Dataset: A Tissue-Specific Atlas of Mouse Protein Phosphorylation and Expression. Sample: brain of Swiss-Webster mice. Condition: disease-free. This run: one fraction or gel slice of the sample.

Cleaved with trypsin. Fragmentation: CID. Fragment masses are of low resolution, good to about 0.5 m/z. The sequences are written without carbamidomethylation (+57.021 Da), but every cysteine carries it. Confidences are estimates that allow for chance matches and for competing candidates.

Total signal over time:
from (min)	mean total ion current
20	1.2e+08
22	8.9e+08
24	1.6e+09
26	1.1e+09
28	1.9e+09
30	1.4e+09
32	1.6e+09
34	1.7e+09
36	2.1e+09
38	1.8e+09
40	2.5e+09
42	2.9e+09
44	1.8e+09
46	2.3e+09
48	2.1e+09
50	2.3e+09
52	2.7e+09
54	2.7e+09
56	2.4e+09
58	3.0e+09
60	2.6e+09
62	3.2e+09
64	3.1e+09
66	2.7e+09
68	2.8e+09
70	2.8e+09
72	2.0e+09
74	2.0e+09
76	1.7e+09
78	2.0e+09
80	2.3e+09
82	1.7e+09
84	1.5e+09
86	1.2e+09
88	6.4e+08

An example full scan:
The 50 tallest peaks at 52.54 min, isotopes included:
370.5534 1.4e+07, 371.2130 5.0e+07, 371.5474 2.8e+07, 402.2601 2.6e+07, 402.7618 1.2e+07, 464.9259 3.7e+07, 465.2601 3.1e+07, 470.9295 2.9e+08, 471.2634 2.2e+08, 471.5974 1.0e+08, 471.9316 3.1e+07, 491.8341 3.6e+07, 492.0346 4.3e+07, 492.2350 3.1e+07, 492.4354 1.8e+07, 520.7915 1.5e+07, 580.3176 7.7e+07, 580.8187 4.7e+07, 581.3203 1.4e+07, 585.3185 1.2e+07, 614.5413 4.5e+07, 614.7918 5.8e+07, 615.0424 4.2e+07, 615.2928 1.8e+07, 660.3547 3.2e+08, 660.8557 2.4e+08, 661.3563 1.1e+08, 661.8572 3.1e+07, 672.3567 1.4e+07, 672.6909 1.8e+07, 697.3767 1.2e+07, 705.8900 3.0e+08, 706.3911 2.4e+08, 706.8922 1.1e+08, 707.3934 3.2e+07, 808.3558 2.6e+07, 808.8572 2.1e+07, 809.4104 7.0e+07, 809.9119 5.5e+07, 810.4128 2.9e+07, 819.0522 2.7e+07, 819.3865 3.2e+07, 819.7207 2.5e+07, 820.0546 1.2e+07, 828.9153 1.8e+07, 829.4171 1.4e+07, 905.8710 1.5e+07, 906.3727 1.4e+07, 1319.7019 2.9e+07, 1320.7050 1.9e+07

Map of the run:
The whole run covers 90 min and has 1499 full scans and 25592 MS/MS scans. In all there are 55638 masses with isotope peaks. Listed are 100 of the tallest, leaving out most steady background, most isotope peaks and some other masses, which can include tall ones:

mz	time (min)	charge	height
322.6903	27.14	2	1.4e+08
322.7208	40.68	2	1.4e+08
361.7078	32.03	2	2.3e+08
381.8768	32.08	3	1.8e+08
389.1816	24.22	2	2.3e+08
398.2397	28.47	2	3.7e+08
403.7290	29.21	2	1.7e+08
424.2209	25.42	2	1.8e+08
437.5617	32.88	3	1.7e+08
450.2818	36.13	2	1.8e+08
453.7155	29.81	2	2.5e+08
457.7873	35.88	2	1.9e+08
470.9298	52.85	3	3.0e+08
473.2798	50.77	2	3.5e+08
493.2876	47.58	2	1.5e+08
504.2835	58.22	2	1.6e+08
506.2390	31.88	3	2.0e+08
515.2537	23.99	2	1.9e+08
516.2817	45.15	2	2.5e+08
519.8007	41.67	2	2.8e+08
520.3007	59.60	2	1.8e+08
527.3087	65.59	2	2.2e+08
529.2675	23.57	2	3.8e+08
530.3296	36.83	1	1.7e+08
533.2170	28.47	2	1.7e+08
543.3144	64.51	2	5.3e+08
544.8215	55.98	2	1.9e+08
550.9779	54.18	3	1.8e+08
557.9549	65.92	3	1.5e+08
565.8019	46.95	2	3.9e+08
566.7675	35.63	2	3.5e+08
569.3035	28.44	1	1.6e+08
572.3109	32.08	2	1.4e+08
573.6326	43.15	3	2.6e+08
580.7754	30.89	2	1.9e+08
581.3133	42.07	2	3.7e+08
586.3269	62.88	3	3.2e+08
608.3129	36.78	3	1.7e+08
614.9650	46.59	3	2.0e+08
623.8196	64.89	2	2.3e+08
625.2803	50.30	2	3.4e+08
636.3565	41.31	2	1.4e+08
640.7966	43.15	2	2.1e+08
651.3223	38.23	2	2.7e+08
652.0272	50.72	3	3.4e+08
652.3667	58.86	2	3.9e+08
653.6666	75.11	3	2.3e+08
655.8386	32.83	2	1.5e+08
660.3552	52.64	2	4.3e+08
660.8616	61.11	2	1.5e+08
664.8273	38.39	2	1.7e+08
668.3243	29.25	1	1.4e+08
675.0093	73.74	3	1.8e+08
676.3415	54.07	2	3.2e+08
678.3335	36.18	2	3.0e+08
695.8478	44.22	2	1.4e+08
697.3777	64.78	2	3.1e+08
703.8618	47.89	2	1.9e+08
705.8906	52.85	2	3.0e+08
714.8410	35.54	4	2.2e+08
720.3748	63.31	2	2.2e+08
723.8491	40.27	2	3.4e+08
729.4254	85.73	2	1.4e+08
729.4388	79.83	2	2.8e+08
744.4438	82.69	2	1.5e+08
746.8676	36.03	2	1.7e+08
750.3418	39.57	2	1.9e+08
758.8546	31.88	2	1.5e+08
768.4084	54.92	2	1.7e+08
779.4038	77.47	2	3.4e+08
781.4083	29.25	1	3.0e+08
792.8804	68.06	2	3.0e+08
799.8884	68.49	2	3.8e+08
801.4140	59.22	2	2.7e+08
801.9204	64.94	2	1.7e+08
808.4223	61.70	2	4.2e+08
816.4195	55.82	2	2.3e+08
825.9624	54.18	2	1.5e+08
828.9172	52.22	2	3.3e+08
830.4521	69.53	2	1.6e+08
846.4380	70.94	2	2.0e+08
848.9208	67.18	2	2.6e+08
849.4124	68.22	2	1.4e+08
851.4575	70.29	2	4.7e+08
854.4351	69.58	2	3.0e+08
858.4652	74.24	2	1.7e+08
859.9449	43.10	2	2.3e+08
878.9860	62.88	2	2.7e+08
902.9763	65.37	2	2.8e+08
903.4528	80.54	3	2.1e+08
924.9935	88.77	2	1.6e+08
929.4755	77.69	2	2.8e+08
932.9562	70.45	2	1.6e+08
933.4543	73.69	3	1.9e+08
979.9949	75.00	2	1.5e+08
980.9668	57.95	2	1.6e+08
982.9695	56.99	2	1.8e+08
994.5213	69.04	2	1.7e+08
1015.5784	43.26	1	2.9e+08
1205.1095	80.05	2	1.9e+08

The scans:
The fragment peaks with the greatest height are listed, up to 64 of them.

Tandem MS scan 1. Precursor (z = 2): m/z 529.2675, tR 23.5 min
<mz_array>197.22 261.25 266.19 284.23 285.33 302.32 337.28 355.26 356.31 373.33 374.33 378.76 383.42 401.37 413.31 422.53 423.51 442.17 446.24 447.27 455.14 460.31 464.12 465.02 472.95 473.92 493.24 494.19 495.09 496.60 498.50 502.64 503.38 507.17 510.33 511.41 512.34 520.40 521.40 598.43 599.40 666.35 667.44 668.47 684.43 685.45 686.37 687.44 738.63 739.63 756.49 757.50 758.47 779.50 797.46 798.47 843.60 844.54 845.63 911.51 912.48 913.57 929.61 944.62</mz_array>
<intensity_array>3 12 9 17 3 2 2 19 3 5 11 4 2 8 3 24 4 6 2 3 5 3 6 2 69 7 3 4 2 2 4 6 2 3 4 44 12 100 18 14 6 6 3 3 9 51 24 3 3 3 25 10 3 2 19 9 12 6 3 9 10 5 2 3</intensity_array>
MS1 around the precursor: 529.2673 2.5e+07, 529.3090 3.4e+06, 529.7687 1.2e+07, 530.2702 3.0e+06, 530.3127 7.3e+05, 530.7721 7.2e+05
Candidate: (+42.01)-ATSASSHLNK
ID confidence: almost certain, 99%
Protein: Glutamine synthetase (Glul, P15105)
Annotation: 197.22 [b2-H2O] | 261.25 [y2] | 284.23 [b3-H2O] | 302.32 [b3] | 355.26 [b4-H2O] | 373.33 [b4] | 374.33 [y3] | 378.76 [y7 2+] | 422.53 [y8 2+] | 460.31 [b5] | 472.95 [y9 2+] | 511.41 [y4] | 512.34 [y4 isotope] | 520.40 [precursor-H2O 2+] | 598.43 [y5] | 599.40 [y5 isotope] | 666.35 [b7-H2O] | 668.47 [y6-NH3] | 684.43 [b7] | 685.45 [y6] | 686.37 [y6 isotope] | 756.49 [y7] | 757.50 [y7 isotope] | 779.50 [b8-H2O] | 797.46 [b8] | 798.47 [b8 isotope] | 843.60 [y8] | 844.54 [y8 isotope] | 911.51 [b9] | 944.62 [y9]

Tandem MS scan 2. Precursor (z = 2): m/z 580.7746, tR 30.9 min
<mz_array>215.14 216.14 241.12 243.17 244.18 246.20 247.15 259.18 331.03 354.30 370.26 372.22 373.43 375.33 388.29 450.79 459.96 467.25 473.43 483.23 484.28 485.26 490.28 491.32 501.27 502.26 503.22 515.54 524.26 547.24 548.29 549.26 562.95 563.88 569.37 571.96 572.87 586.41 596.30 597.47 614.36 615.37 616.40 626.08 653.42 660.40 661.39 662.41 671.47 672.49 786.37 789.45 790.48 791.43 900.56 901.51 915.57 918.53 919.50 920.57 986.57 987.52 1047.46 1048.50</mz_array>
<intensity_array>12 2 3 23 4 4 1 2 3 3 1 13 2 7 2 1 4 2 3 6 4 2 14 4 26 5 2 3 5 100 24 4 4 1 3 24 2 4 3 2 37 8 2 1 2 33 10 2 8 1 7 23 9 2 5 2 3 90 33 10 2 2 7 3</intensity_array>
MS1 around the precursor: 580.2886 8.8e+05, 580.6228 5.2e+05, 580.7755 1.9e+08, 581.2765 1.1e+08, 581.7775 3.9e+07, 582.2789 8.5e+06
Candidate: IEEELGDEAR
ID confidence: almost certain, 99%
Protein: Gamma-enolase (Eno2, P17183)
Annotation: 215.14 [a2] | 243.17 [b2] | 246.20 [y2] | 354.30 [b3-H2O] | 372.22 [b3] | 375.33 [y3] | 459.96 [y8 2+] | 483.23 [b4-H2O] | 490.28 [y4] | 491.32 [y4 isotope] | 501.27 [b4] | 502.26 [b4 isotope] | 524.26 [y9 2+] | 547.24 [y5] | 548.29 [y5 isotope] | 571.96 [precursor-H2O 2+] | 586.41 [a5] | 596.30 [b5-H2O] | 614.36 [b5] | 615.37 [b5 isotope] | 660.40 [y6] | 661.39 [y6 isotope] | 671.47 [b6] | 672.49 [b6 isotope] | 786.37 [b7] | 789.45 [y7] | 790.48 [y7 isotope] | 900.56 [y8-H2O] | 915.57 [b8] | 918.53 [y8] | 919.50 [y8 isotope] | 1047.46 [y9] | 1048.50 [y9 isotope]

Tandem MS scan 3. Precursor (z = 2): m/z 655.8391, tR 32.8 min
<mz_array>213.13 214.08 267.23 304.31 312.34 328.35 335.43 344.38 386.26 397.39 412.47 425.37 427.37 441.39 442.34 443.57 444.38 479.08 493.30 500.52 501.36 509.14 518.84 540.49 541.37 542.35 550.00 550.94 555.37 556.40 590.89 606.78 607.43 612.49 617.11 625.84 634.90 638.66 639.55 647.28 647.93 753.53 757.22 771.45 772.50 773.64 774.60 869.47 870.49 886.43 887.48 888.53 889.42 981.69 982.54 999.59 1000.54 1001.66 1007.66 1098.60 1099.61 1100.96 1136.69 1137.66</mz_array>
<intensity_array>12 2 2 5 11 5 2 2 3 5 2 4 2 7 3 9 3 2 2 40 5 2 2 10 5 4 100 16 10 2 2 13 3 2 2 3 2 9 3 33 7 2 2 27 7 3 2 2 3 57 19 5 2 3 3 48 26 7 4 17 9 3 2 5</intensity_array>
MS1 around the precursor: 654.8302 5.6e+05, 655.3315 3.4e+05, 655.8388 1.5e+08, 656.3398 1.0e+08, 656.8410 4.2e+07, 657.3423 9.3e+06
Candidate: VLVLDDTNHER
ID confidence: almost certain, 99%
Protein: 2',3'-cyclic-nucleotide 3'-phosphodiesterase (Cnp, P16330)
Annotation: 213.13 [b2] | 304.31 [y2] | 312.34 [b3] | 386.26 [y6 2+] | 397.39 [a4] | 425.37 [b4] | 441.39 [y3] | 500.52 [y8 2+] | 540.49 [b5] | 541.37 [b5 isotope] | 550.00 [y9 2+] | 555.37 [y4] | 556.40 [y4 isotope] | 606.78 [y10 2+] | 647.28 [precursor-H2O 2+] | 771.45 [y6] | 772.50 [y6 isotope] | 869.47 [y7-NH3] | 870.49 [b8] | 886.43 [y7] | 887.48 [y7 isotope] | 981.69 [y8-H2O] | 999.59 [y8] | 1000.54 [y8 isotope] | 1007.66 [b9] | 1098.60 [y9] | 1099.61 [y9 isotope] | 1136.69 [b10]

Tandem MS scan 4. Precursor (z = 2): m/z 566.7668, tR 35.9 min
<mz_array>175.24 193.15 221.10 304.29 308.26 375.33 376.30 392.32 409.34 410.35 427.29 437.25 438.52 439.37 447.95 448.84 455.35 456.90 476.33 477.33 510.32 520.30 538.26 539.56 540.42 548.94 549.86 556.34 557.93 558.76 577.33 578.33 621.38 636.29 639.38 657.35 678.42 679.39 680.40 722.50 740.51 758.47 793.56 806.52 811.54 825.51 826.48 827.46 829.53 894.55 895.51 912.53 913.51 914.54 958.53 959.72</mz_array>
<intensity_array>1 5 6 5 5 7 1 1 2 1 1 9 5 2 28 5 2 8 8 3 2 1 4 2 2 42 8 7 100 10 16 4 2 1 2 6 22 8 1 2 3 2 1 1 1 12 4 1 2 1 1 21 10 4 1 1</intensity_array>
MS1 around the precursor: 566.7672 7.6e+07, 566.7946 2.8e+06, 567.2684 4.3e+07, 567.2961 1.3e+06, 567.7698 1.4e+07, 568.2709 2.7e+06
Candidate: GYSFTTTAER
ID confidence: almost certain, 99%
Protein: Actin, cytoplasmic 2 (Actg1, P63260) (or a close relative)
Annotation: 175.24 [y1] | 193.15 [a2] | 221.10 [b2] | 304.29 [y2] | 308.26 [b3] | 375.33 [y3] | 376.30 [y3 isotope] | 437.25 [b4-H2O] | 447.95 [y8-H2O 2+] | 455.35 [b4] | 456.90 [y8 2+] | 476.33 [y4] | 477.33 [y4 isotope] | 556.34 [b5] | 557.93 [precursor-H2O 2+] | 577.33 [y5] | 578.33 [y5 isotope] | 657.35 [b6] | 678.42 [y6] | 679.39 [y6 isotope] | 740.51 [b7-H2O] | 758.47 [b7] | 825.51 [y7] | 826.48 [y7 isotope] | 829.53 [b8] | 912.53 [y8] | 913.51 [y8 isotope] | 958.53 [b9]

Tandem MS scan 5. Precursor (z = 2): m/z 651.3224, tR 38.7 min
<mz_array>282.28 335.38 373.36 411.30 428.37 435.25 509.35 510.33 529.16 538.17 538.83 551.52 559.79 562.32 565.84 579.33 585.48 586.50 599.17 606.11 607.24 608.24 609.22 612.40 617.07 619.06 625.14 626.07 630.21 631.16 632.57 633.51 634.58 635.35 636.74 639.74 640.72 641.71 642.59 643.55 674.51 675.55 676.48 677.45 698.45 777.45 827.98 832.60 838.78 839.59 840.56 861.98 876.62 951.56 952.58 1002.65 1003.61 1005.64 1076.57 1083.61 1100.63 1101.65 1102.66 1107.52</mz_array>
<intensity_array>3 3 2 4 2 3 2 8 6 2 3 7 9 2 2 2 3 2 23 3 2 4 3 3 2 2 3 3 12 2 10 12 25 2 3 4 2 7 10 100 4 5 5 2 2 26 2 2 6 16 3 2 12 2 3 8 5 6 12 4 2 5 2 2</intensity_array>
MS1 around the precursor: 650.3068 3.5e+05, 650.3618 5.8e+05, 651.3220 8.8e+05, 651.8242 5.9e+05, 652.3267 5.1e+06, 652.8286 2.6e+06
Candidate: ISVYYNEATGGK
ID confidence: highly likely, 90%
Protein: Tubulin beta-5 chain (Tubb5, P99024)
Annotation: 282.28 [b3-H2O] | 562.32 [y6] | 642.59 [precursor-H2O 2+] | 676.48 [y7] | 677.45 [y7 isotope] | 839.59 [y8] | 840.56 [y8 isotope] | 1002.65 [y9] | 1003.61 [y9 isotope] | 1083.61 [y10-H2O] | 1101.65 [y10] | 1102.66 [y10 isotope]

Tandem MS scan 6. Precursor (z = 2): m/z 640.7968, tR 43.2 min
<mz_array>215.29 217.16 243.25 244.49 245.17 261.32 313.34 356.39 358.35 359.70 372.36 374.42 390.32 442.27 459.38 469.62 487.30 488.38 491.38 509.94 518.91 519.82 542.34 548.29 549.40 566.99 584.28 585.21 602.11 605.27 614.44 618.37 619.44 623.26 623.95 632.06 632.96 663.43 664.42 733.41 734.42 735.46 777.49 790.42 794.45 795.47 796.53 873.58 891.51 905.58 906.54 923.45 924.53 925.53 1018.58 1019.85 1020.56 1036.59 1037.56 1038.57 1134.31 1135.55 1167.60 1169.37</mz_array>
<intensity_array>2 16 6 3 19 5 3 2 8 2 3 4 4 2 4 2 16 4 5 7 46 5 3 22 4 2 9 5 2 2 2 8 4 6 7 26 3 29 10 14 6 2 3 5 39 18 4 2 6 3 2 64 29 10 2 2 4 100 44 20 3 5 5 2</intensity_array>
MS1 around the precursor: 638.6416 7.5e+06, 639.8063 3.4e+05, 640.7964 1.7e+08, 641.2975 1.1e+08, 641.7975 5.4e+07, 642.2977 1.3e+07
Candidate: LMIEMDGTENK
ID confidence: almost certain, 99%
Protein: Alpha-enolase (Eno1, P17182)
Annotation: 217.16 [a2] | 243.25 [y2-H2O] | 245.17 [b2] | 261.32 [y2] | 358.35 [b3] | 390.32 [y3] | 459.38 [a4] | 487.30 [b4] | 488.38 [b4 isotope] | 491.38 [y4] | 518.91 [y9 2+] | 548.29 [y5] | 549.40 [y5 isotope] | 584.28 [y10 2+] | 618.37 [b5] | 619.44 [b5 isotope] | 632.06 [precursor-H2O 2+] | 663.43 [y6] | 664.42 [y6 isotope] | 733.41 [b6] | 734.42 [b6 isotope] | 790.42 [b7] | 794.45 [y7] | 795.47 [y7 isotope] | 873.58 [b8-H2O] | 891.51 [b8] | 905.58 [y8-H2O] | 923.45 [y8] | 924.53 [y8 isotope] | 1018.58 [y9-H2O] | 1020.56 [b9] | 1036.59 [y9] | 1037.56 [y9 isotope] | 1167.60 [y10]

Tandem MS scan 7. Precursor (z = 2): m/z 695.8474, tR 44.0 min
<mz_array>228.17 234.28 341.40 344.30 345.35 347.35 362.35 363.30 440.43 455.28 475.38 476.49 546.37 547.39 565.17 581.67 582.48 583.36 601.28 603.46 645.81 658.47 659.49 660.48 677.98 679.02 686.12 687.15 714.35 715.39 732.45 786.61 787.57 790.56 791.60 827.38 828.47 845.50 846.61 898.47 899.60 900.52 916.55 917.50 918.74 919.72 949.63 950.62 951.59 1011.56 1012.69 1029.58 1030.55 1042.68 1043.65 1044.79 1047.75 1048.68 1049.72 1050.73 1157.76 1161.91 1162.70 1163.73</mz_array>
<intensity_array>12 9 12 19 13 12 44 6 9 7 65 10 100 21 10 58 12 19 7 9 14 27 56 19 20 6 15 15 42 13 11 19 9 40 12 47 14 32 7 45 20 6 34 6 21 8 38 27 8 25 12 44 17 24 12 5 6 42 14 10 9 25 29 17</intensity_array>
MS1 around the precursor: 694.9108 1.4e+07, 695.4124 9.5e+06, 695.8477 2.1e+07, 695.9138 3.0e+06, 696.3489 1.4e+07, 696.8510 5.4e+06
Candidate: EVDEQMLAIQSK
ID confidence: almost certain, 99%
Protein: Tubulin beta-3 chain (Tubb3, Q9ERD7)
Annotation: 234.28 [y2] | 344.30 [b3 or y3-H2O] | 362.35 [y3] | 363.30 [y3 isotope] | 455.28 [b4-H2O] | 475.38 [y4] | 476.49 [y4 isotope] | 546.37 [y5] | 547.39 [y5 isotope] | 583.36 [b5-H2O] | 601.28 [b5] | 659.49 [y6] | 660.48 [y6 isotope] | 687.15 [precursor-H2O 2+] | 714.35 [b6-H2O] | 732.45 [b6] | 790.56 [y7] | 791.60 [y7 isotope] | 827.38 [b7-H2O] | 845.50 [b7] | 846.61 [b7 isotope] | 898.47 [b8-H2O] | 899.60 [b8-H2O isotope] | 916.55 [b8] | 917.50 [b8 isotope] | 918.74 [y8] | 919.72 [y8 isotope] | 1011.56 [b9-H2O] | 1012.69 [b9-H2O isotope] | 1029.58 [b9] | 1030.55 [b9 isotope] | 1047.75 [y9] | 1157.76 [b10] | 1162.70 [y10] | 1163.73 [y10 isotope]

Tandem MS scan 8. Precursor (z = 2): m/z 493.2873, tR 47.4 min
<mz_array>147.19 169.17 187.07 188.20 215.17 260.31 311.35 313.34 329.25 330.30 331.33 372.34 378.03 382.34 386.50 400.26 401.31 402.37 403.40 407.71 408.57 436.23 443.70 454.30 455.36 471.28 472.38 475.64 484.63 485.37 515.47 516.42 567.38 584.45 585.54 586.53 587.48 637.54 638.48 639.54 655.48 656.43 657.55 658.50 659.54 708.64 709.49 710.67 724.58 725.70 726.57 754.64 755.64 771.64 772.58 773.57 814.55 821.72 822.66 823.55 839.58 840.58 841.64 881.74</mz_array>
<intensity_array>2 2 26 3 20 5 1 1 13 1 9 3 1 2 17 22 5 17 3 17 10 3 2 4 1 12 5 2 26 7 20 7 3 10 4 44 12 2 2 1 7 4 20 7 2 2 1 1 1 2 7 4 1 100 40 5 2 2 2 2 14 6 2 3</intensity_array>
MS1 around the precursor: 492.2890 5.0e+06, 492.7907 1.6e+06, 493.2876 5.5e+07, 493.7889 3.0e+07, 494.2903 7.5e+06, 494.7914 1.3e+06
Candidate: DVNAAIAAIK
ID confidence: almost certain, 99%
Protein: Tubulin alpha-4A chain (Tuba4a, P68368)
Annotation: 147.19 [y1] | 215.17 [b2] | 260.31 [y2] | 329.25 [b3] | 331.33 [y3] | 372.34 [a4] | 386.50 [y8 2+] | 400.26 [b4] | 401.31 [b4 isotope] | 402.37 [y4] | 403.40 [y4 isotope] | 454.30 [b5-NH3] | 455.36 [b5-NH3 isotope] | 471.28 [b5] | 472.38 [b5 isotope] | 484.63 [precursor-H2O 2+] | 515.47 [y5] | 516.42 [y5 isotope] | 567.38 [b6-NH3] | 584.45 [b6] | 585.54 [b6 isotope] | 586.53 [y6] | 587.48 [y6 isotope] | 655.48 [b7] | 656.43 [b7 isotope] | 657.55 [y7] | 658.50 [y7 isotope] | 726.57 [b8] | 754.64 [y8-NH3] | 755.64 [y8-NH3 isotope] | 771.64 [y8] | 772.58 [y8 isotope] | 839.58 [b9] | 840.58 [b9 isotope]

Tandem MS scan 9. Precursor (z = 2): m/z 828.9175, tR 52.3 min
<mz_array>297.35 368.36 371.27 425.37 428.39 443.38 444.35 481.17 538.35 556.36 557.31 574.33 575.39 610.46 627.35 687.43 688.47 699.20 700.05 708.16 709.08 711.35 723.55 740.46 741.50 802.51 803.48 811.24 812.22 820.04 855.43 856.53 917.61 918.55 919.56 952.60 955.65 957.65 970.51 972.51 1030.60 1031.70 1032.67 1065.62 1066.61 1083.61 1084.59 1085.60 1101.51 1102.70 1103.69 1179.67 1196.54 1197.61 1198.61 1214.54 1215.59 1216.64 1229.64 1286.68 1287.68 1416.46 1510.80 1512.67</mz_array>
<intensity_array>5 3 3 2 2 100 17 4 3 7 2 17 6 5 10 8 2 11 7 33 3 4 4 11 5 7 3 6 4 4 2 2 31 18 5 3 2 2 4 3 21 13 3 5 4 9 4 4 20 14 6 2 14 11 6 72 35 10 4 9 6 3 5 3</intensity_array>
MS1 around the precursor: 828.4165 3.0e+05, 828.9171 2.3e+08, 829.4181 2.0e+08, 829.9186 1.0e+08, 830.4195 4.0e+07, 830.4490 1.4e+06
Candidate: LEQGQAIDDLMPAQK
ID confidence: almost certain, 99%
Protein: Creatine kinase B-type (Ckb, Q04447)
Annotation: 371.27 [b3] | 425.37 [y4-H2O] | 428.39 [b4] | 443.38 [y4] | 444.35 [y4 isotope] | 538.35 [b5-H2O] | 574.33 [y5] | 575.39 [y5 isotope] | 610.46 [b6-NH3] | 627.35 [b6] | 687.43 [y6] | 688.47 [y6 isotope] | 699.20 [y13-H2O 2+] | 708.16 [y13 2+] | 723.55 [b7-NH3] | 740.46 [b7] | 741.50 [b7 isotope] | 802.51 [y7] | 803.48 [y7 isotope] | 820.04 [precursor-H2O 2+] | 855.43 [b8] | 917.61 [y8] | 918.55 [y8 isotope] | 952.60 [b9-H2O] | 970.51 [b9] | 1030.60 [y9] | 1031.70 [y9 isotope] | 1065.62 [b10-H2O] | 1083.61 [b10] | 1101.51 [y10] | 1102.70 [y10 isotope] | 1196.54 [b11-H2O] | 1214.54 [b11] | 1215.59 [b11 isotope] | 1229.64 [y11] | 1286.68 [y12] | 1287.68 [y12 isotope] | 1510.80 [b14]

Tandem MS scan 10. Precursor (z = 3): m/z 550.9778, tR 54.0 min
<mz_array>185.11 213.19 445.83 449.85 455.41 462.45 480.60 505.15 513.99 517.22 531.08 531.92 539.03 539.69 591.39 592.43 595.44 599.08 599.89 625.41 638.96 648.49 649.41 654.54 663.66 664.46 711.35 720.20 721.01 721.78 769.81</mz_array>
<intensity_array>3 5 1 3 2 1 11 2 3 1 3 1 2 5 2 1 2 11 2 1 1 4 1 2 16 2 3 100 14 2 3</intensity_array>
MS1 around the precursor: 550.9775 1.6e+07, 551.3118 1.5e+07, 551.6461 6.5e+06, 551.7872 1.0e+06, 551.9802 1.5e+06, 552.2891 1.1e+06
Candidate: LVLEVAQHLGESTVR
ID confidence: almost certain, 99%
Protein: ATP synthase F(1) complex catalytic subunit beta, mitochondrial (Atp5f1b, P56480)
Annotation: 185.11 [a2] | 213.19 [b2] | 449.85 [y8 2+] | 480.60 [y13 3+] | 513.99 [y9 2+] | 531.08 [b10 2+] | 595.44 [b11 2+] | 599.08 [y11 2+] | 648.49 [y6] | 649.41 [y6 isotope] | 663.66 [y12 2+] | 720.20 [y13 2+] | 769.81 [y14 2+]

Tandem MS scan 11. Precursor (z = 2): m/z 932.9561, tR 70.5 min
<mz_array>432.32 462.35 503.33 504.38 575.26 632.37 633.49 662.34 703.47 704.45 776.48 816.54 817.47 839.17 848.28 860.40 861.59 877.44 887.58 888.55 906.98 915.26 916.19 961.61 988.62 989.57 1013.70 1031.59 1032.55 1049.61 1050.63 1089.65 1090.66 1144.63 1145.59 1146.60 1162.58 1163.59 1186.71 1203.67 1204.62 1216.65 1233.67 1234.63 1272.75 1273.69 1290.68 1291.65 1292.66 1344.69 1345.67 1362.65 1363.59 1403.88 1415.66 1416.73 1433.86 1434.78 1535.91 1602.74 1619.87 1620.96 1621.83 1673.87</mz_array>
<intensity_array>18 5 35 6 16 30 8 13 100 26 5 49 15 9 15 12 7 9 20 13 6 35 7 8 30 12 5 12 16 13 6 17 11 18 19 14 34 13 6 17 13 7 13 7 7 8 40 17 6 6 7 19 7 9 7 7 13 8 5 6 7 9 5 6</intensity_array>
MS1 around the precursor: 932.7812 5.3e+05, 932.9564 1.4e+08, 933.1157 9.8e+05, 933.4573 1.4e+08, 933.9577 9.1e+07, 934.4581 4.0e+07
Candidate: AVCMLSNTTAIAEAWAR
ID confidence: almost certain, 99%
Protein: Tubulin alpha-1A chain (Tuba1a, P68369) (or a close relative)
Annotation: 432.32 [y3] | 462.35 [b4] | 503.33 [y4] | 504.38 [y4 isotope] | 575.26 [b5] | 632.37 [y5] | 633.49 [y5 isotope] | 662.34 [b6] | 703.47 [y6] | 704.45 [y6 isotope] | 776.48 [b7] | 816.54 [y7] | 817.47 [y7 isotope] | 839.17 [y15-H2O 2+] | 848.28 [y15 2+] | 860.40 [b8-NH3] | 861.59 [b8-NH3 isotope] | 877.44 [b8] | 887.58 [y8] | 888.55 [y8 isotope] | 988.62 [y9] | 989.57 [y9 isotope] | 1031.59 [b10-H2O] | 1032.55 [b10-NH3] | 1049.61 [b10] | 1050.63 [b10 isotope] | 1089.65 [y10] | 1090.66 [y10 isotope] | 1144.63 [b11-H2O] | 1145.59 [b11-NH3] | 1146.60 [b11-NH3 isotope] | 1162.58 [b11] | 1163.59 [b11 isotope] | 1186.71 [y11-NH3] | 1203.67 [y11] | 1204.62 [y11 isotope] | 1216.65 [b12-NH3] | 1233.67 [b12] | 1234.63 [b12 isotope] | 1272.75 [y12-H2O] | 1273.69 [y12-NH3] | 1290.68 [y12] | 1291.65 [y12 isotope] | 1344.69 [b13-H2O] | 1345.67 [b13-NH3] | 1362.65 [b13] | 1363.59 [b13 isotope] | 1403.88 [y13] | 1415.66 [b14-H2O] | 1433.86 [b14] | 1434.78 [b14 isotope] | 1602.74 [b15-NH3] | 1619.87 [b15] | 1620.96 [b15 isotope] | 1673.87 [b16-NH3]

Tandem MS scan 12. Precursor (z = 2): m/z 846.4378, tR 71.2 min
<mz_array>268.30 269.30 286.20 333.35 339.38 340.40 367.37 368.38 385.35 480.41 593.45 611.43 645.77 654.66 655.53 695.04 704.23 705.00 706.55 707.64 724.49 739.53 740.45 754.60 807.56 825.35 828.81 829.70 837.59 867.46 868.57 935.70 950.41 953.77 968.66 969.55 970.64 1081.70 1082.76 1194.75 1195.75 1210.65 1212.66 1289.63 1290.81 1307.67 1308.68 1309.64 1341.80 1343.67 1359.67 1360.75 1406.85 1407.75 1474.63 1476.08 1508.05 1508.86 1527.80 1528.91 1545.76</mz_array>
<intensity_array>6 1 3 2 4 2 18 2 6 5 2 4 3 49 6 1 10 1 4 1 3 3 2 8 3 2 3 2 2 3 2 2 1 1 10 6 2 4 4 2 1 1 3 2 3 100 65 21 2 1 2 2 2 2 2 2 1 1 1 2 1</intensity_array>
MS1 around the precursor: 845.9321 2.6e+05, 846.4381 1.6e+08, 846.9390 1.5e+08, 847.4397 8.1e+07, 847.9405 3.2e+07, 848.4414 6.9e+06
Candidate: ALTVPELTQQMFDAK
ID confidence: almost certain, 99%
Protein: Tubulin beta-4B chain (Tubb4b, P68372) (or a close relative)
Annotation: 268.30 [b3-H2O] | 286.20 [b3] | 367.37 [b4-H2O] | 368.38 [b4-H2O isotope] | 385.35 [b4] | 480.41 [y4] | 654.66 [y11 2+] | 704.23 [y12 2+] | 706.55 [b7-H2O] | 707.64 [b7-H2O isotope] | 724.49 [b7] | 739.53 [y6] | 740.45 [y6 isotope] | 754.60 [y13 2+] | 807.56 [b8-H2O] | 837.59 [precursor-H2O 2+] | 867.46 [y7] | 868.57 [y7 isotope] | 968.66 [y8] | 969.55 [y8 isotope] | 1194.75 [b11-H2O] | 1212.66 [b11] | 1289.63 [y11-H2O] | 1290.81 [y11-NH3] | 1307.67 [y11] | 1308.68 [y11 isotope] | 1341.80 [b12-H2O] | 1359.67 [b12] | 1360.75 [b12 isotope] | 1406.85 [y12] | 1407.75 [y12 isotope]

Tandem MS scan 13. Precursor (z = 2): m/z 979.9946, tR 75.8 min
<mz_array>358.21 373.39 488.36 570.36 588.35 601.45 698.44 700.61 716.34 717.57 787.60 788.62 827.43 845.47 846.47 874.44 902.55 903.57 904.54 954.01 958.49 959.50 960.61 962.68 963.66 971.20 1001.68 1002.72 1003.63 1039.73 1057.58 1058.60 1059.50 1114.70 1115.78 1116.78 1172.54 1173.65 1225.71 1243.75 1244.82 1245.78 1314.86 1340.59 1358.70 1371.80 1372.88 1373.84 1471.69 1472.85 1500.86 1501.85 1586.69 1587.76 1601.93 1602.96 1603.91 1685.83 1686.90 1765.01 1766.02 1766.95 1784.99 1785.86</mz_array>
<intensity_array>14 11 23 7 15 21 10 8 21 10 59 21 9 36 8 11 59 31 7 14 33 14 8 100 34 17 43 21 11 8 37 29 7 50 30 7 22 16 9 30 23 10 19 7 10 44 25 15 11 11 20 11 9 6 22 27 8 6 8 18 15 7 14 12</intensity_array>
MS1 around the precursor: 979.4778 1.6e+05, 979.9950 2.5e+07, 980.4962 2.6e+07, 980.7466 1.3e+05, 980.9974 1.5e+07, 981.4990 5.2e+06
Candidate: GHYTEGAELVDSVLDVVR
ID confidence: almost certain, 99%
Protein: Tubulin beta-2A chain (Tubb2a, Q7TMM9) (or a close relative)
Annotation: 358.21 [b3] | 373.39 [y3] | 488.36 [y4] | 570.36 [b5-H2O] | 588.35 [b5] | 601.45 [y5] | 698.44 [b7-H2O] | 700.61 [y6] | 716.34 [b7] | 787.60 [y7] | 788.62 [y7 isotope] | 827.43 [b8-H2O] | 845.47 [b8] | 846.47 [b8 isotope] | 902.55 [y8] | 903.57 [y8 isotope] | 958.49 [b9] | 959.50 [b9 isotope] | 971.20 [precursor-H2O 2+] | 1001.68 [y9] | 1002.72 [y9 isotope] | 1039.73 [b10-H2O] | 1057.58 [b10] | 1058.60 [b10 isotope] | 1114.70 [y10] | 1115.78 [y10 isotope] | 1172.54 [b11] | 1173.65 [b11 isotope] | 1225.71 [y11-H2O] | 1243.75 [y11] | 1244.82 [y11 isotope] | 1314.86 [y12] | 1340.59 [b13-H2O] | 1358.70 [b13] | 1371.80 [y13] | 1372.88 [y13 isotope] | 1471.69 [b14] | 1472.85 [b14 isotope] | 1500.86 [y14] | 1501.85 [y14 isotope] | 1586.69 [b15] | 1587.76 [b15 isotope] | 1601.93 [y15] | 1602.96 [y15 isotope] | 1685.83 [b16] | 1686.90 [b16 isotope] | 1765.01 [y16] | 1766.02 [y16 isotope] | 1784.99 [b17] | 1785.86 [b17 isotope]

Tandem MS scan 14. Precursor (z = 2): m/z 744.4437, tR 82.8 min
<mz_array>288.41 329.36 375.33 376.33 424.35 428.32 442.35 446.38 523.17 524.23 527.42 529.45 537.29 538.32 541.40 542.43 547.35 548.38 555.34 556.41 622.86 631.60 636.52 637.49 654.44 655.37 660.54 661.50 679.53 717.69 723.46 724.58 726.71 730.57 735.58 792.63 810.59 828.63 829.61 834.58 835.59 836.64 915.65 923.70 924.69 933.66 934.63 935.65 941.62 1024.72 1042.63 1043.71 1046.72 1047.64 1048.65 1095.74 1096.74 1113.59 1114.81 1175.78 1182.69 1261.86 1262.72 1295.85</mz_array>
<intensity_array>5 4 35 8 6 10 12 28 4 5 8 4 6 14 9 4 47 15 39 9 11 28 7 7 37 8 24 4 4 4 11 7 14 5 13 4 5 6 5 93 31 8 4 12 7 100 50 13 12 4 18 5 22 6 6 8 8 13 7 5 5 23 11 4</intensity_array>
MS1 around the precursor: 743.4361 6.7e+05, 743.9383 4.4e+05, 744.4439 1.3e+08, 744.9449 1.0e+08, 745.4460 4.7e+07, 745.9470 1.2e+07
Candidate: LISQIVSSITASLR
ID confidence: almost certain, 99%
Protein: Tubulin alpha-1B chain (Tuba1b, P05213) (or a close relative)
Annotation: 288.41 [y2] | 375.33 [y3] | 376.33 [y3 isotope] | 424.35 [b4-H2O] | 428.32 [y4-H2O] | 442.35 [b4] | 446.38 [y4] | 527.42 [a5] | 529.45 [y5-H2O] | 537.29 [b5-H2O] | 538.32 [b5-NH3] | 547.35 [y5] | 548.38 [y5 isotope] | 555.34 [b5] | 556.41 [b5 isotope] | 631.60 [y12 2+] | 636.52 [b6-H2O] | 654.44 [b6] | 655.37 [b6 isotope] | 660.54 [y6] | 661.50 [y6 isotope] | 723.46 [b7-H2O] | 730.57 [y7-NH3] | 735.58 [precursor-H2O 2+] | 810.59 [b8-H2O] | 828.63 [b8] | 834.58 [y8] | 835.59 [y8 isotope] | 915.65 [y9-H2O] | 923.70 [b9-H2O] | 933.66 [y9] | 934.63 [y9 isotope] | 941.62 [b9] | 1024.72 [b10-H2O] | 1042.63 [b10] | 1043.71 [b10 isotope] | 1046.72 [y10] | 1047.64 [y10 isotope] | 1095.74 [b11-H2O] | 1096.74 [b11-NH3] | 1113.59 [b11] | 1182.69 [b12-H2O] | 1261.86 [y12] | 1262.72 [y12 isotope] | 1295.85 [b13-H2O]

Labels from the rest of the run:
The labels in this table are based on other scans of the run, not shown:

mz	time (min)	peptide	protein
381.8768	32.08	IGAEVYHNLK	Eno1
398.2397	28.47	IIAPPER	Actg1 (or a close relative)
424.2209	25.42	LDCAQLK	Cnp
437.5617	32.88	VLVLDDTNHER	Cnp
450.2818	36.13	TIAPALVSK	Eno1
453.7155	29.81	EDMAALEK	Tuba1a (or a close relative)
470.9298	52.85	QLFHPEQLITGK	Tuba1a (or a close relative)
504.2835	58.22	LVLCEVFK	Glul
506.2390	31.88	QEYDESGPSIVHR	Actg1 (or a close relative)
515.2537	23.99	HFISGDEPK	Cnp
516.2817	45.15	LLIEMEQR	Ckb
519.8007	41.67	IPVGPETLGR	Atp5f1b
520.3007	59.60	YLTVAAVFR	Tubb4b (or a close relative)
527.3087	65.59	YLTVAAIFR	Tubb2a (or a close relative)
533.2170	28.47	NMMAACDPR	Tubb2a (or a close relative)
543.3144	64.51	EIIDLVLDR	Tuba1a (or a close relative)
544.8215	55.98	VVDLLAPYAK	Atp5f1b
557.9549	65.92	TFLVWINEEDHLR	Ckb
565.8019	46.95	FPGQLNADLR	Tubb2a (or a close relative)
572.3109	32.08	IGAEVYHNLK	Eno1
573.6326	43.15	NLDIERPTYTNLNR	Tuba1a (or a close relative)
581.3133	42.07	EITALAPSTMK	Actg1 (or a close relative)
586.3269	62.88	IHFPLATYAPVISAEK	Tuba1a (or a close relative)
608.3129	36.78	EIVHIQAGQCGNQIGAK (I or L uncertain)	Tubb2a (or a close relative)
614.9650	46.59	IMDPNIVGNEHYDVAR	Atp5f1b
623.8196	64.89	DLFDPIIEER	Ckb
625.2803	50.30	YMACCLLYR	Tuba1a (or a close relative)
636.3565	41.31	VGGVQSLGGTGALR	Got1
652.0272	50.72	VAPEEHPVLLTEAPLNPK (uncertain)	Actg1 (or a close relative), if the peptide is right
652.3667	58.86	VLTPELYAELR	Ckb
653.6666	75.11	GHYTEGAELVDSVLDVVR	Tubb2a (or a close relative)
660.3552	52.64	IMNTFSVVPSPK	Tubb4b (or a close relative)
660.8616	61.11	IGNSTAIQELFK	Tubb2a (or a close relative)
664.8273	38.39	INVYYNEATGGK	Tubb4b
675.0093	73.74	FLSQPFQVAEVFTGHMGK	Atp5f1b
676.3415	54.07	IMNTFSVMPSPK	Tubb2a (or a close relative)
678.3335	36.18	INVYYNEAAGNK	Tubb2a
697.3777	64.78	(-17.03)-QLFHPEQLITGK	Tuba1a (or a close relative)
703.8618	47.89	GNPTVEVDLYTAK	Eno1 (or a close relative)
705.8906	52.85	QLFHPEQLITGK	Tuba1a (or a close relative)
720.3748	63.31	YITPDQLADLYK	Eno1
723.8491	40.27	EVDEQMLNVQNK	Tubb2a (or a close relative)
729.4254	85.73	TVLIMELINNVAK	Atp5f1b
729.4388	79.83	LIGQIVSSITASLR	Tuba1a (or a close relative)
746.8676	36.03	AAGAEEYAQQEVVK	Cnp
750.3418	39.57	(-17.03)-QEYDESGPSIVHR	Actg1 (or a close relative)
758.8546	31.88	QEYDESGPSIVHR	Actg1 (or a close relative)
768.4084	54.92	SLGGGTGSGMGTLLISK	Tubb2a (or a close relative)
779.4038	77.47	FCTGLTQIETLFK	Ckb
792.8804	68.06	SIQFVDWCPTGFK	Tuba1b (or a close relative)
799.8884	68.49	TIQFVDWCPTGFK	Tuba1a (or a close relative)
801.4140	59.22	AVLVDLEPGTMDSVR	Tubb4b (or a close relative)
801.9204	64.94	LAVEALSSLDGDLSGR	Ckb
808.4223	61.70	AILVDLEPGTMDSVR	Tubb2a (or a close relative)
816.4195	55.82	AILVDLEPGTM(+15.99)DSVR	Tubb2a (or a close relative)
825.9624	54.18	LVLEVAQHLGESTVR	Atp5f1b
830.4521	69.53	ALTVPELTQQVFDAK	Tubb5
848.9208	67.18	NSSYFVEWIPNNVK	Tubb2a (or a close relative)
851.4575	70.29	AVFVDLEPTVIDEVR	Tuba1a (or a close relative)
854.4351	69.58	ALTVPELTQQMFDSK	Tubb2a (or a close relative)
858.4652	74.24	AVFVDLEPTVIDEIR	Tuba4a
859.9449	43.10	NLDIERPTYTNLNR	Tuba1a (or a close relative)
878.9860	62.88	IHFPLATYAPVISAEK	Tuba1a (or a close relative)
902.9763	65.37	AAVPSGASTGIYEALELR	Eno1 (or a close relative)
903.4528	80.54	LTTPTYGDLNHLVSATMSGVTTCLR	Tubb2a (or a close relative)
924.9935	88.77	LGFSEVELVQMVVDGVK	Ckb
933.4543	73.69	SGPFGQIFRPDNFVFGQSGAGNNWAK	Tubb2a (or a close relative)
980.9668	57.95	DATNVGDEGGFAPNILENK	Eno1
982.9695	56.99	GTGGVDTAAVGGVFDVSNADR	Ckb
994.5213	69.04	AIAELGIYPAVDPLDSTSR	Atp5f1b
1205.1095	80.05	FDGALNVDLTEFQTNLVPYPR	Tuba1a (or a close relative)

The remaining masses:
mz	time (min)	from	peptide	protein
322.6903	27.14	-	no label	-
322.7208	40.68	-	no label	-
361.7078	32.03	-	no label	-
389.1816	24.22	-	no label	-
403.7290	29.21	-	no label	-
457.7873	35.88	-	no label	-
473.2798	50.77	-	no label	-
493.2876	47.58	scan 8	DVNAAIAAIK	Tuba4a
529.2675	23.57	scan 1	(+42.01)-ATSASSHLNK	Glul
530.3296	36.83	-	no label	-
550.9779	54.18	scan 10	LVLEVAQHLGESTVR	Atp5f1b
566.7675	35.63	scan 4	GYSFTTTAER	Actg1 (or a close relative)
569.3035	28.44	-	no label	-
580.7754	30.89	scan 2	IEEELGDEAR	Eno2
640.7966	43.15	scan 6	LMIEMDGTENK	Eno1
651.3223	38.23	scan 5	ISVYYNEATGGK	Tubb5
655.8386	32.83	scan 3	VLVLDDTNHER	Cnp
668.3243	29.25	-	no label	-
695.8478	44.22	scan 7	EVDEQMLAIQSK	Tubb3
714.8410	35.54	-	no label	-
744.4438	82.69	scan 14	LISQIVSSITASLR	Tuba1b (or a close relative)
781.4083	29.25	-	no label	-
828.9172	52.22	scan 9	LEQGQAIDDLMPAQK	Ckb
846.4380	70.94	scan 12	ALTVPELTQQMFDAK	Tubb4b (or a close relative)
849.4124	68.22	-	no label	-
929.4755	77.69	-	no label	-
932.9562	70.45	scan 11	AVCMLSNTTAIAEAWAR	Tuba1a (or a close relative)
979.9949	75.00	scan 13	GHYTEGAELVDSVLDVVR	Tubb2a (or a close relative)
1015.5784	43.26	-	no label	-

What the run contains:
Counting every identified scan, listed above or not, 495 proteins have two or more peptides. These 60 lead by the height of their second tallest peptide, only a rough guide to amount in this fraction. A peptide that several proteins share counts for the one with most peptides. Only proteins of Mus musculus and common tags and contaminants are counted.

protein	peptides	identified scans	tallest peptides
Tubulin alpha-1A chain (Tuba1a, P68369) (or a close relative)	69	740	5.3e+08 4.8e+08 4.7e+08
Tubulin beta-2A chain (Tubb2a, Q7TMM9)	65	511	4.7e+08 4.2e+08 3.9e+08
Actin, cytoplasmic 2 (Actg1, P63260)	34	242	3.7e+08 3.7e+08 3.5e+08
Creatine kinase B-type (Ckb, Q04447)	34	365	3.9e+08 3.4e+08 3.3e+08
Tubulin beta-4B chain (Tubb4b, P68372)	10	108	4.3e+08 2.7e+08 2.0e+08
Alpha-enolase (Eno1, P17182)	34	305	2.8e+08 2.2e+08 2.2e+08
ATP synthase F(1) complex catalytic subunit beta, mitochondrial (Atp5f1b, P56480)	38	249	2.8e+08 2.0e+08 2.0e+08
Gamma-enolase (Eno2, P17183)	22	201	3.1e+08 1.9e+08 1.1e+08
2',3'-cyclic-nucleotide 3'-phosphodiesterase (Cnp, P16330)	31	121	1.9e+08 1.8e+08 1.7e+08
Glutamine synthetase (Glul, P15105)	22	117	3.8e+08 1.6e+08 9.9e+07
Tubulin beta-5 chain (Tubb5, P99024)	5	33	2.7e+08 1.6e+08 7.8e+07
Tubulin alpha-1B chain (Tuba1b, P05213) (or a close relative)	3	47	3.0e+08 1.5e+08 2.2e+06
Tubulin alpha-4A chain (Tuba4a, P68368)	12	33	1.7e+08 1.5e+08 1.5e+08
Elongation factor 1-alpha 2 (Eef1a2, P62631)	28	153	2.5e+08 1.4e+08 1.2e+08
Tubulin beta-3 chain (Tubb3, Q9ERD7)	18	110	2.1e+08 1.4e+08 9.2e+07
Phosphoglycerate kinase 1 (Pgk1, P09411)	32	165	1.4e+08 1.3e+08 1.2e+08
Sodium/potassium-transporting ATPase subunit beta-1 (Atp1b1, P14094)	13	48	2.5e+08 1.3e+08 1.2e+08
Trypsin (P00761, Sus scrofa), a common contaminant	5	22	1.5e+08 1.3e+08 6.8e+07
Citrate synthase, mitochondrial (Cs, Q9CZU6)	27	114	1.4e+08 1.2e+08 1.1e+08
Creatine kinase U-type, mitochondrial (Ckmt1, P30275)	23	71	1.3e+08 1.0e+08 7.4e+07
ATP synthase F(1) complex subunit alpha, mitochondrial (Atp5f1a, Q03265)	36	110	1.3e+08 9.3e+07 9.1e+07
Acetyl-CoA acetyltransferase, mitochondrial (Acat1, Q8QZT1)	21	64	1.3e+08 8.5e+07 5.8e+07
Tubulin beta-4A chain (Tubb4a, Q9D6F9)	5	47	2.8e+08 8.4e+07 8.4e+07
Elongation factor 1-alpha 1 (Eef1a1, P10126)	13	52	1.0e+08 7.8e+07 5.0e+07
Neuromodulin (Gap43, P06837)	14	62	8.9e+07 7.6e+07 4.9e+07
4-aminobutyrate aminotransferase, mitochondrial (Abat, P61922)	37	107	7.6e+07 7.5e+07 7.5e+07
Aspartate aminotransferase, cytoplasmic (Got1, P05201)	26	66	1.4e+08 6.9e+07 6.8e+07
Pyruvate dehydrogenase E1 component subunit alpha, somatic form, mitochondrial (Pdha1, P35486)	22	57	7.7e+07 6.9e+07 4.2e+07
Microtubule-associated protein tau (Mapt, P10637)	18	60	8.0e+07 6.8e+07 6.2e+07
Septin-7 (Septin7, O55131)	24	84	6.5e+07 6.4e+07 6.3e+07
Rab GDP dissociation inhibitor beta (Gdi2, Q61598)	36	82	6.5e+07 6.1e+07 3.7e+07
Fumarate hydratase, mitochondrial (Fh, P97807)	19	58	9.2e+07 5.0e+07 4.2e+07
Myelin proteolipid protein (Plp1, P60202)	7	16	5.2e+07 5.0e+07 3.9e+07
Protein NDRG2 (Ndrg2, Q9QYG0)	19	55	5.0e+07 4.9e+07 4.0e+07
Succinate--CoA ligase [ADP-forming] subunit beta, mitochondrial (Sucla2, Q9Z2I9)	22	50	8.6e+07 4.9e+07 4.8e+07
Protein kinase C and casein kinase substrate in neurons protein 1 (Pacsin1, Q61644)	16	43	5.6e+07 4.9e+07 3.8e+07
Fructose-bisphosphate aldolase A (Aldoa, P05064)	22	51	5.5e+07 4.8e+07 4.6e+07
Excitatory amino acid transporter 1 (Slc1a3, P56564)	13	58	8.1e+07 4.6e+07 3.2e+07
Elongation factor 1-gamma (Eef1g, Q9D8N0)	24	52	5.4e+07 4.6e+07 2.5e+07
Eukaryotic initiation factor 4A-I (Eif4a1, P60843)	19	51	5.5e+07 4.5e+07 3.8e+07
Succinate-semialdehyde dehydrogenase, mitochondrial (Aldh5a1, Q8BWF0)	27	47	5.5e+07 4.4e+07 3.6e+07
V-type proton ATPase subunit H (Atp6v1h, Q8BVE3)	23	56	4.6e+07 4.0e+07 3.5e+07
Rab GDP dissociation inhibitor alpha (Gdi1, P50396)	21	54	5.1e+07 3.9e+07 3.3e+07
Septin-11 (Septin11, Q8C1B7)	19	44	4.3e+07 3.9e+07 3.9e+07
Sodium/potassium-transporting ATPase subunit beta-2 (Atp1b2, P14231)	11	31	4.3e+07 3.8e+07 3.8e+07
Guanine deaminase (Gda, Q9R111)	22	61	3.7e+07 3.3e+07 2.6e+07
Elongation factor Tu, mitochondrial (Tufm, Q8BFR5)	22	56	4.4e+07 3.3e+07 3.0e+07
Aspartate aminotransferase, mitochondrial (Got2, P05202)	26	54	4.9e+07 3.1e+07 3.0e+07
Septin-5 (Septin5, Q9Z2Q6)	18	42	3.5e+07 3.1e+07 2.0e+07
cAMP-dependent protein kinase type II-beta regulatory subunit (Prkar2b, P31324)	18	52	3.7e+07 2.9e+07 2.4e+07
Dual specificity mitogen-activated protein kinase kinase 1 (Map2k1, P31938)	20	48	3.0e+07 2.9e+07 2.7e+07
Cell adhesion molecule 3 (Cadm3, Q99N28)	10	20	3.5e+07 2.9e+07 2.2e+07
Endophilin-A1 (Sh3gl2, Q62420)	15	29	3.7e+07 2.8e+07 2.4e+07
Dynactin subunit 2 (Dctn2, Q99KJ8)	17	31	2.7e+07 2.6e+07 2.5e+07
Dihydrolipoyllysine-residue succinyltransferase component of 2-oxoglutarate dehydrogenase complex, mitochondrial (Dlst, Q9D2G2)	10	18	3.2e+07 2.6e+07 2.6e+07
Isocitrate dehydrogenase [NADP] cytoplasmic (Idh1, O88844)	23	47	3.9e+07 2.4e+07 2.2e+07
Glyceraldehyde-3-phosphate dehydrogenase (Gapdh, P16858)	13	33	4.0e+07 2.4e+07 2.3e+07
Actin-related protein 3 (Actr3, Q99JY9)	22	50	3.3e+07 2.3e+07 2.2e+07
Calcium/calmodulin-dependent protein kinase type II subunit alpha (Camk2a, P11798)	14	28	2.6e+07 2.3e+07 1.6e+07
Synaptic vesicle membrane protein VAT-1 homolog (Vat1, Q62465)	13	27	2.6e+07 2.3e+07 2.1e+07